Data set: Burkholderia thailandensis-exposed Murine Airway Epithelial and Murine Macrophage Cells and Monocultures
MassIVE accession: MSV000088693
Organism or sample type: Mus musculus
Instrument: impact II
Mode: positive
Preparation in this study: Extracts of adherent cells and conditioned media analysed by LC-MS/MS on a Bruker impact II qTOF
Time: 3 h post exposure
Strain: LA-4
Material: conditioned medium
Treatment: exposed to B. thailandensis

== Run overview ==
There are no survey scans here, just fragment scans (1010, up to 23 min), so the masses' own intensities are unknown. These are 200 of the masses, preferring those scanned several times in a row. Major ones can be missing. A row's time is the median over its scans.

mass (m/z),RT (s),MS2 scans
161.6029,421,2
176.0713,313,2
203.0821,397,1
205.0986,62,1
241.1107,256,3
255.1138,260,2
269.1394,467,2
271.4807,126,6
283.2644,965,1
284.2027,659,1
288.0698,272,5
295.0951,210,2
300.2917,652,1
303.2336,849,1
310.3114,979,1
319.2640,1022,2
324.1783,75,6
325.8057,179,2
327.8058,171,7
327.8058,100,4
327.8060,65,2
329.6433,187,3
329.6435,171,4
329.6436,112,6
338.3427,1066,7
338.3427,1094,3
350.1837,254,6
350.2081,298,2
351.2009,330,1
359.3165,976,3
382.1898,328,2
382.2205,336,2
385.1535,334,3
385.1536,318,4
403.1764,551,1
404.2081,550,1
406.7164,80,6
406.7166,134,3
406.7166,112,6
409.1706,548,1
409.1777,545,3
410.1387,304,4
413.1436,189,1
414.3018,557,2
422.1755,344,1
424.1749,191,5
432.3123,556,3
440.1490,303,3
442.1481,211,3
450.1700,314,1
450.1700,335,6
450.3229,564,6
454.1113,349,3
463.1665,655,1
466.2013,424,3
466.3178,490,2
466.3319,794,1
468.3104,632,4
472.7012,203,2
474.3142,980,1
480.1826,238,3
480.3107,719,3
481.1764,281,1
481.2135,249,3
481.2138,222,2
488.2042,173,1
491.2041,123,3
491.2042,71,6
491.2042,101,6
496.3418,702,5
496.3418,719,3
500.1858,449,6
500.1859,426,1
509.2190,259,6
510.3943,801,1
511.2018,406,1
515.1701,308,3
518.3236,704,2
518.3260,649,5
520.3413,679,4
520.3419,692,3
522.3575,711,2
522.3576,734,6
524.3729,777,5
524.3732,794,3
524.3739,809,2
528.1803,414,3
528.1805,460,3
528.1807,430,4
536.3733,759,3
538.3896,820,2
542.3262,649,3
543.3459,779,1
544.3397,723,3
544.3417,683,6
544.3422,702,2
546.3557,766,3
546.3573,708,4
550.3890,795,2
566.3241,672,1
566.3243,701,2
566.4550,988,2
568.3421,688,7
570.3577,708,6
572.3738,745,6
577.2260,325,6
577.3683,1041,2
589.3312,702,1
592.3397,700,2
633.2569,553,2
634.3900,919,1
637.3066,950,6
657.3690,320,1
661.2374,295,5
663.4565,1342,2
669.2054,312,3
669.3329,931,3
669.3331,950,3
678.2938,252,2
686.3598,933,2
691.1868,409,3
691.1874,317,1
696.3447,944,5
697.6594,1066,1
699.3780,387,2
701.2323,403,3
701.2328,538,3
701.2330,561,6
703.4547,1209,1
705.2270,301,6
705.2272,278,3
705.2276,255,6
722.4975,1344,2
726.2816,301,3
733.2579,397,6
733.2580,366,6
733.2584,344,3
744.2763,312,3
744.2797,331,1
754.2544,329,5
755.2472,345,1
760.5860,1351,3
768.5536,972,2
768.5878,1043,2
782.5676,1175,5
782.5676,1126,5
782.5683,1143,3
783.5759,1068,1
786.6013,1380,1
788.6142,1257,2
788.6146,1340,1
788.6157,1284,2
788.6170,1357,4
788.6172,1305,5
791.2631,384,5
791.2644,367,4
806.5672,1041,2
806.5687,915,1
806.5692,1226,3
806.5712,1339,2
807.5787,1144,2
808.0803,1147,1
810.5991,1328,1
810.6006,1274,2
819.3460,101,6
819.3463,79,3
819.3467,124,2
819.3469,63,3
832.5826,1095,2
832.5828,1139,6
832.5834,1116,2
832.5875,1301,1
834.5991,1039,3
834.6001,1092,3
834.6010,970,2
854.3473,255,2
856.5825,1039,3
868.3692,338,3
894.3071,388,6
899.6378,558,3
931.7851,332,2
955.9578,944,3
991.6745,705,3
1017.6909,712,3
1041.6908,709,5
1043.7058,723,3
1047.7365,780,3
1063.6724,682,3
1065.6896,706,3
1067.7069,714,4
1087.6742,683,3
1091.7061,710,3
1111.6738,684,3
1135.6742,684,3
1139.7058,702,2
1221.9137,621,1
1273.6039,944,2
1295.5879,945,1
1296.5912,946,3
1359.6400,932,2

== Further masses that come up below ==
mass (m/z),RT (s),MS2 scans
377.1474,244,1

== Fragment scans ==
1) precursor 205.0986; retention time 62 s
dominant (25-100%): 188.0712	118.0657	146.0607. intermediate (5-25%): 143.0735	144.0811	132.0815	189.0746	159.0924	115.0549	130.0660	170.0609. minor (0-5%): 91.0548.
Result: Level 2: Tryptophan | C11H12N2O2 | [M+H]+ | NC(Cc1c[nH]c2ccccc12)C(=O)O.
Peak formulas, by exact mass: 91.0548 C7H7+; 115.0549 C9H7+; 118.0657 C8H8N+ (*c1c[nH]c2ccccc12); 130.0660 C9H8N+ indolylmethyl (quinolinium); 132.0815 C9H10N+ (*Cc1c[nH]c2ccccc12); 143.0735 C10H9N+•; 144.0811 C10H10N+; 146.0607 C9H8NO+; 159.0924 C10H11N2+ tryptophan immonium; 170.0609 C11H8NO+; 188.0712 C11H10NO2+

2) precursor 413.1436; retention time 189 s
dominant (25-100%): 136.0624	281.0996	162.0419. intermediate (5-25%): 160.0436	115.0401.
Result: [M+H]+ of C15H20N6O8, probably N6-Threonylcarbamoyladenosine, CC(O)C(NC(=O)Nc1ncnc2c1ncn2C1OC(CO)C(O)C1O)C(=O)O. Estimated probability 0.75.
Ranked candidates for C15H20N6O8 [M+H]+: N6-Threonylcarbamoyladenosine, CC(O)C(NC(=O)Nc1ncnc2c1ncn2C1OC(CO)C(O)C1O)C(=O)O 75%; something else 25%
Peak formulas, by exact mass: 115.0401 C5H7O3+; 136.0624 C5H6N5+ protonated adenine; 162.0419 C6H4N5O+

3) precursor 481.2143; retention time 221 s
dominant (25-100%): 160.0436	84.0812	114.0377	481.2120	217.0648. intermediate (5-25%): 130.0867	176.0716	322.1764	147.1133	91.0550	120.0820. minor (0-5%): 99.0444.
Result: Tentatively penicilloyl polylysine, CC1(C)SC(C(NC(=O)Cc2ccccc2)C(=O)NCCCCC(N)C(=O)O)NC1C(=O)O (C22H32N4O6S, [M+H]+). Estimated probability 0.61.
Ranked candidates for C22H32N4O6S [M+H]+: penicilloyl polylysine, CC1(C)SC(C(NC(=O)Cc2ccccc2)C(=O)NCCCCC(N)C(=O)O)NC1C(=O)O 61%; something else 39%
Peak formulas, by exact mass: 84.0812 C5H10N+; 91.0550 C7H7+; 99.0444 C5H7O2+; 114.0377 C5H8NS+; 120.0820 C8H10N+; 130.0867 C6H12NO2+; 147.1133 C6H15N2O2+; 160.0436 C6H10NO2S+; 176.0716 C10H10NO2+; 481.2120 C22H33N4O6S+ precursor

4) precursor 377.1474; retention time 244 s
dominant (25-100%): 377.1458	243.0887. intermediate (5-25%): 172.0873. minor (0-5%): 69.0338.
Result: Tentatively Riboflavin, Cc1cc2nc3c(=O)[nH]c(=O)nc-3n(CC(O)C(O)C(O)CO)c2cc1C (C17H20N4O6, [M+H]+). Estimated probability 0.70.
Ranked candidates for C17H20N4O6 [M+H]+: Riboflavin, Cc1cc2nc3c(=O)[nH]c(=O)nc-3n(CC(O)C(O)C(O)CO)c2cc1C 70%; Cc1cc2nc3[nH]c(=O)n(CC(O)C(O)C(O)CO)c(=O)c3nc2cc1C 10%; Cc1cccc2c1nc1c(=O)n(C)c(=O)nc-1n2CC(O)C(O)C(O)CO 7%; Cc1cc2nc(-c3nnco3)c(=O)n(CC(O)C(O)C(O)CO)c2cc1C 4%; something else 9%
Peak formulas, by exact mass: 172.0873 C10H10N3+; 377.1458 C17H21N4O6+ precursor

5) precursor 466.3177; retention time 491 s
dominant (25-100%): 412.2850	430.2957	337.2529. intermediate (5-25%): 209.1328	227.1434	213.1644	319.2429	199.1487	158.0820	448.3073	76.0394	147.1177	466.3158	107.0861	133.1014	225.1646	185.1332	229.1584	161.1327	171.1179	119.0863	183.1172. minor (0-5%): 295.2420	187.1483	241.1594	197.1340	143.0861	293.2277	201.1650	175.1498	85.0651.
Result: Putatively glycocholic acid (C26H43NO6, [M+H]+): CC(CCC(=O)NCC(=O)O)C1CCC2C3C(O)CC4CC(O)CCC4(C)C3CC(O)C12C.
Peak formulas, by exact mass: 76.0394 C2H6NO2+; 85.0651 C5H9O+; 107.0861 C8H11+; 119.0863 C9H11+; 133.1014 C10H13+; 147.1177 C11H15+; 158.0820 C7H12NO3+ (*C(C)CCC(=O)NCC(=O)O); 161.1327 C12H17+; 171.1179 C13H15+; 183.1172 C14H15+; 185.1332 C14H17+; 199.1487 C15H19+; 201.1650 C15H21+; 209.1328 C16H17+; 213.1644 C16H21+; 225.1646 C17H21+; 227.1434 C16H19O+; 319.2429 C24H31+; 412.2850 C23H40O6+•; 430.2957 C26H40NO4+; 448.3073 C26H42NO5+; 466.3158 C26H44NO6+ precursor

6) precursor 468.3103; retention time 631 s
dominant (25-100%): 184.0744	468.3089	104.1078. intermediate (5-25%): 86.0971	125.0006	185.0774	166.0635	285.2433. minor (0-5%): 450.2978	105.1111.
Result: Fragments are those of a lysophosphatidylcholine. Mass fits LPC 14:0, C22H46NO7P, as [M+H]+.
Peak formulas, by exact mass: 86.0971 C5H12N+; 104.1078 C5H14NO+; 125.0006 C2H6O4P+; 166.0635 C5H13NO3P+; 184.0744 C5H15NO4P+; 285.2433 C17H33O3+; 468.3089 C22H47NO7P+ precursor

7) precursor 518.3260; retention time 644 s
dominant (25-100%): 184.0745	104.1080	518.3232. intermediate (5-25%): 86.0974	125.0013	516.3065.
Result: Fragments are those of a lysophosphatidylcholine. Mass fits LPC 18:3, C26H48NO7P, as [M+H]+.
Peak formulas, by exact mass: 86.0974 C5H12N+; 104.1080 C5H14NO+; 125.0013 C2H6O4P+; 184.0745 C5H15NO4P+; 518.3232 C26H49NO7P+ precursor

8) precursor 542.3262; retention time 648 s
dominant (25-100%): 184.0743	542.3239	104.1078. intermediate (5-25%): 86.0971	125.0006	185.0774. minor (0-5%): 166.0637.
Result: lysophosphatidylcholine; LPC 20:5; C28H48NO7P; [M+H]+.
Peak formulas, by exact mass: 86.0971 C5H12N+; 104.1078 C5H14NO+; 125.0006 C2H6O4P+; 166.0637 C5H13NO3P+; 184.0743 C5H15NO4P+; 542.3239 C28H49NO7P+ precursor

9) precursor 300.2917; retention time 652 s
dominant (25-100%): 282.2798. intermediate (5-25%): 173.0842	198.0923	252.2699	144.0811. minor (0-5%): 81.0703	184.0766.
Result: A weak lead: SPB 18:1;O2, C18H37NO2, [M+H]+. Estimated probability 0.56.
Peak formulas, by exact mass: 81.0703 C6H9+; 252.2699 C17H34N+; 282.2798 C18H36NO+

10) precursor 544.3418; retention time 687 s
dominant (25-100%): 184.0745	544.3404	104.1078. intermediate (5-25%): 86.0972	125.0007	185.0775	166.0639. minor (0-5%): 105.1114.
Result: LPC 20:4, C28H50NO7P, [M+H]+; lysophosphatidylcholine by its class-specific fragments.
Peak formulas, by exact mass: 86.0972 C5H12N+; 104.1078 C5H14NO+; 125.0007 C2H6O4P+; 166.0639 C5H13NO3P+; 184.0745 C5H15NO4P+; 544.3404 C28H51NO7P+ precursor

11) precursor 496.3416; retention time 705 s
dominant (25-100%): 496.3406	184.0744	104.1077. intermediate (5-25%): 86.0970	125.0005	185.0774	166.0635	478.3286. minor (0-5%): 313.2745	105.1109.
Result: LPC 16:0, C24H50NO7P, [M+H]+; lysophosphatidylcholine by its class-specific fragments.
Peak formulas, by exact mass: 86.0970 C5H12N+; 104.1077 C5H14NO+; 125.0005 C2H6O4P+; 166.0635 C5H13NO3P+; 184.0744 C5H15NO4P+; 313.2745 C19H37O3+; 496.3406 C24H51NO7P+ precursor

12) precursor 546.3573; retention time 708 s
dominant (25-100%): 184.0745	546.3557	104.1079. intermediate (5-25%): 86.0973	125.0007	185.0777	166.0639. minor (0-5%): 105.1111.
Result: Lipid: LPC 20:3 (C28H52NO7P, [M+H]+).
Peak formulas, by exact mass: 86.0973 C5H12N+; 104.1079 C5H14NO+; 125.0007 C2H6O4P+; 166.0639 C5H13NO3P+; 184.0745 C5H15NO4P+; 546.3557 C28H53NO7P+ precursor

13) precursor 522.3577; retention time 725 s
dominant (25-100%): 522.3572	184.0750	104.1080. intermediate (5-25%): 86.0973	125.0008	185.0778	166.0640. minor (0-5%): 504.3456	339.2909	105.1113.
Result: Fragments are those of a lysophosphatidylcholine. Mass fits LPC 18:1, C26H52NO7P, as [M+H]+. The chain is known only by its carbons and double bonds.
Peak formulas, by exact mass: 86.0973 C5H12N+; 104.1080 C5H14NO+; 125.0008 C2H6O4P+; 166.0640 C5H13NO3P+; 184.0750 C5H15NO4P+; 339.2909 C21H39O3+; 504.3456 C26H51NO6P+; 522.3572 C26H53NO7P+ precursor

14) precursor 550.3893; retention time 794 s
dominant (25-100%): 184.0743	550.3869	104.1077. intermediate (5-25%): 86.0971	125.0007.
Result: lysophosphatidylcholine; LPC 20:1; C28H56NO7P; [M+H]+.
Peak formulas, by exact mass: 86.0971 C5H12N+; 104.1077 C5H14NO+; 125.0007 C2H6O4P+; 184.0743 C5H15NO4P+; 550.3869 C28H57NO7P+ precursor

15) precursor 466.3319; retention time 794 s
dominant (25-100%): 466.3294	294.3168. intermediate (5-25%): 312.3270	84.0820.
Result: A weak lead: LPE O-18:1, C23H48NO6P, [M+H]+. Estimated probability 0.53.
Peak formulas, by exact mass: 84.0820 C5H10N+; 294.3168 C20H40N+; 312.3270 C20H42NO+; 466.3294 C23H49NO6P+ precursor

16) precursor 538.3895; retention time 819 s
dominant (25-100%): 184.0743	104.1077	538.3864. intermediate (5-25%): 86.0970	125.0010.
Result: [M+H]+ of LPC 19:0, C27H56NO7P (rule-based lipid annotation). The spectrum gives chain length, not branching or attachment site.
Peak formulas, by exact mass: 86.0970 C5H12N+; 104.1077 C5H14NO+; 125.0010 C2H6O4P+; 184.0743 C5H15NO4P+; 538.3864 C27H57NO7P+ precursor

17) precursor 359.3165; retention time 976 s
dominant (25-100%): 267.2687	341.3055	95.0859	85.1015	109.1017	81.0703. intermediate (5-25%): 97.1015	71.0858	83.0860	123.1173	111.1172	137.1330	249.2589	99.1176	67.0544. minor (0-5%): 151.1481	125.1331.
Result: Tentative: MG 18:0 (C21H42O4, [M+H]+). Branching and the place of the chain on the backbone are not determined.
Peak formulas, by exact mass: 67.0544 C5H7+; 71.0858 C5H11+; 81.0703 C6H9+; 83.0860 C6H11+; 85.1015 C6H13+; 95.0859 C7H11+; 97.1015 C7H13+; 99.1176 C7H15+; 109.1017 C8H13+; 111.1172 C8H15+; 123.1173 C9H15+; 125.1331 C9H17+; 137.1330 C10H17+; 249.2589 C18H33+; 267.2687 C18H35O+; 341.3055 C21H41O3+

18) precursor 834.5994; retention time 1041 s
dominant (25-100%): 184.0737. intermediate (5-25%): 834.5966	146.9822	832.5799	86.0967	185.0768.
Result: [M+H]+ of PC 40:6, C48H84NO8P. Estimated probability 0.96.
Peak formulas, by exact mass: 86.0967 C5H12N+; 184.0737 C5H15NO4P+; 834.5966 C48H85NO8P+ precursor

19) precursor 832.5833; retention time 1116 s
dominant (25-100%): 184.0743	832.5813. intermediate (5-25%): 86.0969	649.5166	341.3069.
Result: Level 3: PC 40:7 | C48H82NO8P | [M+H]+.
Peak formulas, by exact mass: 86.0969 C5H12N+; 184.0743 C5H15NO4P+; 341.3069 C21H41O3+; 832.5813 C48H83NO8P+ precursor

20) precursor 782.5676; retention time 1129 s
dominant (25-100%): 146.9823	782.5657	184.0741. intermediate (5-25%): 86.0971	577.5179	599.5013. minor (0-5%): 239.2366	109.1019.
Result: [M+Na]+ of C42H82NO8P. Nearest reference: PC 34:1; the fit is partial.
Peak formulas, by exact mass: 86.0971 C5H12N+; 109.1019 C8H13+; 146.9823 C2H5NaO4P+; 577.5179 C35H70NaO4+; 782.5657 C42H82NNaO8P+ precursor

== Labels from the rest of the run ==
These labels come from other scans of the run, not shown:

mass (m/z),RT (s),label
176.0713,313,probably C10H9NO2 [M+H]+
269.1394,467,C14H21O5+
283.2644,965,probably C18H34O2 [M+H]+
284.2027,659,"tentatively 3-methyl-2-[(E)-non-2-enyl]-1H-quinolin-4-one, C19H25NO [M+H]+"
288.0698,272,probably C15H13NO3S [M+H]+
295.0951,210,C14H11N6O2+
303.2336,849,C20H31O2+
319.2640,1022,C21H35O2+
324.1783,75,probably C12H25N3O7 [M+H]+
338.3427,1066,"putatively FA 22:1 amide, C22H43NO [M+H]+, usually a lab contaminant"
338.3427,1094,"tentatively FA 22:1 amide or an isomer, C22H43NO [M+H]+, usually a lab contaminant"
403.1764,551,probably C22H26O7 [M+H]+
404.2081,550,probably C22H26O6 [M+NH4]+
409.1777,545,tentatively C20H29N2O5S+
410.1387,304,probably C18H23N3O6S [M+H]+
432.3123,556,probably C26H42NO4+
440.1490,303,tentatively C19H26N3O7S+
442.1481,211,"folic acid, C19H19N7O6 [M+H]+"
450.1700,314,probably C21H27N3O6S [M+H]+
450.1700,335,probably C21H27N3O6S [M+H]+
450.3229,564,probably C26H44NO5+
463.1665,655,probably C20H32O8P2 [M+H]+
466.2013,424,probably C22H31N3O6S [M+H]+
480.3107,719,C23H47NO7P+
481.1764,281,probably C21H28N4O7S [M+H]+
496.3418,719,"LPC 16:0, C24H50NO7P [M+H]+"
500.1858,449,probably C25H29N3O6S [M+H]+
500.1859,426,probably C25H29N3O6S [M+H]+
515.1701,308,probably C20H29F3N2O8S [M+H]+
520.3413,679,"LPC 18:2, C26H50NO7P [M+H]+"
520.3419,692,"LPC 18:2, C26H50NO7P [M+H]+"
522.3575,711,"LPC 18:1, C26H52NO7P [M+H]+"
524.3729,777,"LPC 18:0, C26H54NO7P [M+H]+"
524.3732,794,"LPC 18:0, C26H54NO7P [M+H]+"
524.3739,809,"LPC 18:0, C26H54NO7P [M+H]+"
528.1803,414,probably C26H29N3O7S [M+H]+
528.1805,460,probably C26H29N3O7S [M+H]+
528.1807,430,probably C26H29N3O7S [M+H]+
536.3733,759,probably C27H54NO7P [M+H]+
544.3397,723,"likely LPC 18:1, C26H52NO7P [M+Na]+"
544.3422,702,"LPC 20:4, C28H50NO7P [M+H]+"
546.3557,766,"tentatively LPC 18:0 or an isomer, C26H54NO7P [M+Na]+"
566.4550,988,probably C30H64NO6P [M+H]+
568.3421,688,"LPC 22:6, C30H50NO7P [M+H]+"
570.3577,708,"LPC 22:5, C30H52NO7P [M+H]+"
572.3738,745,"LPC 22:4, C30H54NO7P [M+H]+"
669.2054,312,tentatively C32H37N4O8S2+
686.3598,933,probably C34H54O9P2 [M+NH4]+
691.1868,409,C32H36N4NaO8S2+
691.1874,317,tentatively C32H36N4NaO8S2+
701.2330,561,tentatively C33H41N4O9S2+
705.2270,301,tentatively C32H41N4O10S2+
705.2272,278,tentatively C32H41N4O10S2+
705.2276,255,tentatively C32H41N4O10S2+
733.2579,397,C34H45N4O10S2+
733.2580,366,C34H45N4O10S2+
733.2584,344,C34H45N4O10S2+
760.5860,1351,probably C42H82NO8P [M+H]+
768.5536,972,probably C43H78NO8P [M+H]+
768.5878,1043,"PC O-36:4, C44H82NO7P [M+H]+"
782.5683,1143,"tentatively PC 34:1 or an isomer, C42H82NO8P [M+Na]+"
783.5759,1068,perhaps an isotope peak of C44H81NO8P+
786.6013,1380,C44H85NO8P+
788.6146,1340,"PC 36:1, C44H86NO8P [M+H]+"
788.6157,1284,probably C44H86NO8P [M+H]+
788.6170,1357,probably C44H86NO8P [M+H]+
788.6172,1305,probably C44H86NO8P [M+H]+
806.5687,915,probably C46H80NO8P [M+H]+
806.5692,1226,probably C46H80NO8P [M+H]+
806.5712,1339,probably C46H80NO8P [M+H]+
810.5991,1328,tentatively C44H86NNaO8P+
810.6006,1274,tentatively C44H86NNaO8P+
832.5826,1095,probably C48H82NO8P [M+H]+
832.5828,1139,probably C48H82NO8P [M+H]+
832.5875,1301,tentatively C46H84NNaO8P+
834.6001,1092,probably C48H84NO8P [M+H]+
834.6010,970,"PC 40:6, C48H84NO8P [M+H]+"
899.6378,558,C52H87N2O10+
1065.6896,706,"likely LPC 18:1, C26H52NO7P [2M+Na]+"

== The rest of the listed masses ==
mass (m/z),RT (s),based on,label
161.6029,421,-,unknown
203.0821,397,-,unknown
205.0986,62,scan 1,"putatively Tryptophan, C11H12N2O2 [M+H]+"
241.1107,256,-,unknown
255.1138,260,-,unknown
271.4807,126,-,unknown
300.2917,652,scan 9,"tentatively SPB 18:1;O2, C18H37NO2 [M+H]+"
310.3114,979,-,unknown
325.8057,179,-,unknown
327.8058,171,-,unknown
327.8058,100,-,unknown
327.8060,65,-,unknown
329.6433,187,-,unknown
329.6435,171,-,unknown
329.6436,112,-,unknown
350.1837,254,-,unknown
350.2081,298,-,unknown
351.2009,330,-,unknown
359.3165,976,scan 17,"tentatively MG 18:0 or an isomer, C21H42O4 [M+H]+"
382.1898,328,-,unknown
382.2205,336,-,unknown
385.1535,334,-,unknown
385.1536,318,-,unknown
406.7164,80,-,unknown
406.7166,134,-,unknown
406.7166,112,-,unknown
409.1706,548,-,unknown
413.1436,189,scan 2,"likely N6-Threonylcarbamoyladenosine, C15H20N6O8 [M+H]+"
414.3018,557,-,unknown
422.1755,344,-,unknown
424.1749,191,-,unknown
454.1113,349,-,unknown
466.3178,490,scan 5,"putatively glycocholic acid, C26H43NO6 [M+H]+"
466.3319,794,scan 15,"tentatively LPE O-18:1, C23H48NO6P [M+H]+"
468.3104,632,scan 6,"LPC 14:0, C22H46NO7P [M+H]+"
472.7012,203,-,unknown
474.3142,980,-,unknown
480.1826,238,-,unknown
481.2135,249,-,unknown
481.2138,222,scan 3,"tentatively penicilloyl polylysine, C22H32N4O6S [M+H]+"
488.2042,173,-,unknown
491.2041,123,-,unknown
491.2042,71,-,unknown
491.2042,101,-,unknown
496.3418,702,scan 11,"LPC 16:0, C24H50NO7P [M+H]+"
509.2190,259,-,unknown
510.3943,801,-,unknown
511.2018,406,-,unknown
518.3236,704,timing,probably [M+Na]+ of the molecule that gives 496.3418 (LPC 16:0)
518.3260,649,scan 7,"LPC 18:3, C26H48NO7P [M+H]+"
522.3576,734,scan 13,"LPC 18:1, C26H52NO7P [M+H]+"
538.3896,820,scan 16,"LPC 19:0, C27H56NO7P [M+H]+"
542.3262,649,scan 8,"LPC 20:5, C28H48NO7P [M+H]+"
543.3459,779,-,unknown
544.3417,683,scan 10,"LPC 20:4, C28H50NO7P [M+H]+"
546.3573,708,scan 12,"LPC 20:3, C28H52NO7P [M+H]+"
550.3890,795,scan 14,"LPC 20:1, C28H56NO7P [M+H]+"
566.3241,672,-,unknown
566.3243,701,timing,probably [M+Na]+ of the molecule that gives 544.3422 (LPC 20:4)
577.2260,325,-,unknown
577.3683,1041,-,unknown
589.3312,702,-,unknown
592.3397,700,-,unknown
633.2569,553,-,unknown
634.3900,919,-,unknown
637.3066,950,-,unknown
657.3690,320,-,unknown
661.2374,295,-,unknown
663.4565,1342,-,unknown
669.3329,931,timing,probably [M+H]+ of the molecule that gives 686.3598 (C34H54O9P2)
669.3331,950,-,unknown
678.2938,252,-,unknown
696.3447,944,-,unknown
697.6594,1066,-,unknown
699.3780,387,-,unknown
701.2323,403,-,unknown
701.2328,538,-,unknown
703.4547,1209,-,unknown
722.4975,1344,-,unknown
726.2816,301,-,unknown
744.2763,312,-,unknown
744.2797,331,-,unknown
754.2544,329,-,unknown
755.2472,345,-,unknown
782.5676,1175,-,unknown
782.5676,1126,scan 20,"tentatively PC 34:1 or an isomer, C42H82NO8P [M+Na]+"
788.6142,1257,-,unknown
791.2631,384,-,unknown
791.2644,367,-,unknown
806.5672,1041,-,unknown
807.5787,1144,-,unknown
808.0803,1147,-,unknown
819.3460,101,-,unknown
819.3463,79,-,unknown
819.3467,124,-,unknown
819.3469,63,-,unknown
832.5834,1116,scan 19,"PC 40:7, C48H82NO8P [M+H]+"
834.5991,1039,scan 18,"PC 40:6, C48H84NO8P [M+H]+"
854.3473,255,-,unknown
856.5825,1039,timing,probably [M+Na]+ of the molecule that gives 834.5991 (PC 40:6)
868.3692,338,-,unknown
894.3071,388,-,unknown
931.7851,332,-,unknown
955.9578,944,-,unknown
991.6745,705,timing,probably [2M+H]+ of the molecule that gives 496.3418 (LPC 16:0)
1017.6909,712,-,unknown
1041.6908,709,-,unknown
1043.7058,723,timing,probably [2M+H]+ of the molecule that gives 544.3397 (likely LPC 18:1)
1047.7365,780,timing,probably [2M+H]+ of the molecule that gives 524.3729 (LPC 18:0)
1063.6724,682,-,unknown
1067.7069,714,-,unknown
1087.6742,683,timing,probably [2M+H]+ of the molecule that gives 544.3417 (LPC 20:4)
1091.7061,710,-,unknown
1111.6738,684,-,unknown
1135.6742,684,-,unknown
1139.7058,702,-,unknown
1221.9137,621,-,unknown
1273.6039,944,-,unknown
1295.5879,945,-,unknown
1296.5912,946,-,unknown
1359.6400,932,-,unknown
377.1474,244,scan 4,"tentatively Riboflavin, C17H20N4O6 [M+H]+"

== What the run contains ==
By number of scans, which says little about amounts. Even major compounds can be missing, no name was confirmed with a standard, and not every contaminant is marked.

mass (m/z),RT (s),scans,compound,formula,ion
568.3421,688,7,LPC 22:6,C30H50NO7P,[M+H]+
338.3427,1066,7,"putatively FA 22:1 amide, usually a lab contaminant",C22H43NO,[M+H]+
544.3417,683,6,LPC 20:4,C28H50NO7P,[M+H]+
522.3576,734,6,LPC 18:1,C26H52NO7P,[M+H]+
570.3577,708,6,LPC 22:5,C30H52NO7P,[M+H]+
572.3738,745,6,LPC 22:4,C30H54NO7P,[M+H]+
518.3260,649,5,LPC 18:3,C26H48NO7P,[M+H]+
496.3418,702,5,LPC 16:0,C24H50NO7P,[M+H]+
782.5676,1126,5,tentatively PC 34:1 or an isomer,C42H82NO8P,[M+Na]+
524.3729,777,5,LPC 18:0,C26H54NO7P,[M+H]+
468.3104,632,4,LPC 14:0,C22H46NO7P,[M+H]+
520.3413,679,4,LPC 18:2,C26H50NO7P,[M+H]+
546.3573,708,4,LPC 20:3,C28H52NO7P,[M+H]+
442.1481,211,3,folic acid,C19H19N7O6,[M+H]+
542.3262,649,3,LPC 20:5,C28H48NO7P,[M+H]+
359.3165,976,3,tentatively MG 18:0 or an isomer,C21H42O4,[M+H]+
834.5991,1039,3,PC 40:6,C48H84NO8P,[M+H]+
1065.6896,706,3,likely LPC 18:1,C26H52NO7P,[2M+Na]+
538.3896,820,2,LPC 19:0,C27H56NO7P,[M+H]+
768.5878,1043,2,PC O-36:4,C44H82NO7P,[M+H]+
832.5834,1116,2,PC 40:7,C48H82NO8P,[M+H]+
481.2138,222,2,tentatively penicilloyl polylysine,C22H32N4O6S,[M+H]+
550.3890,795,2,LPC 20:1,C28H56NO7P,[M+H]+
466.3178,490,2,putatively glycocholic acid,C26H43NO6,[M+H]+
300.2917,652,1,tentatively SPB 18:1;O2,C18H37NO2,[M+H]+
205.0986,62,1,putatively Tryptophan,C11H12N2O2,[M+H]+
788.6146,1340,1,PC 36:1,C44H86NO8P,[M+H]+
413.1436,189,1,likely N6-Threonylcarbamoyladenosine,C15H20N6O8,[M+H]+
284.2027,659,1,tentatively 3-methyl-2-[(E)-non-2-enyl]-1H-quinolin-4-one,C19H25NO,[M+H]+
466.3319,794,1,tentatively LPE O-18:1,C23H48NO6P,[M+H]+
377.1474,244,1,tentatively Riboflavin,C17H20N4O6,[M+H]+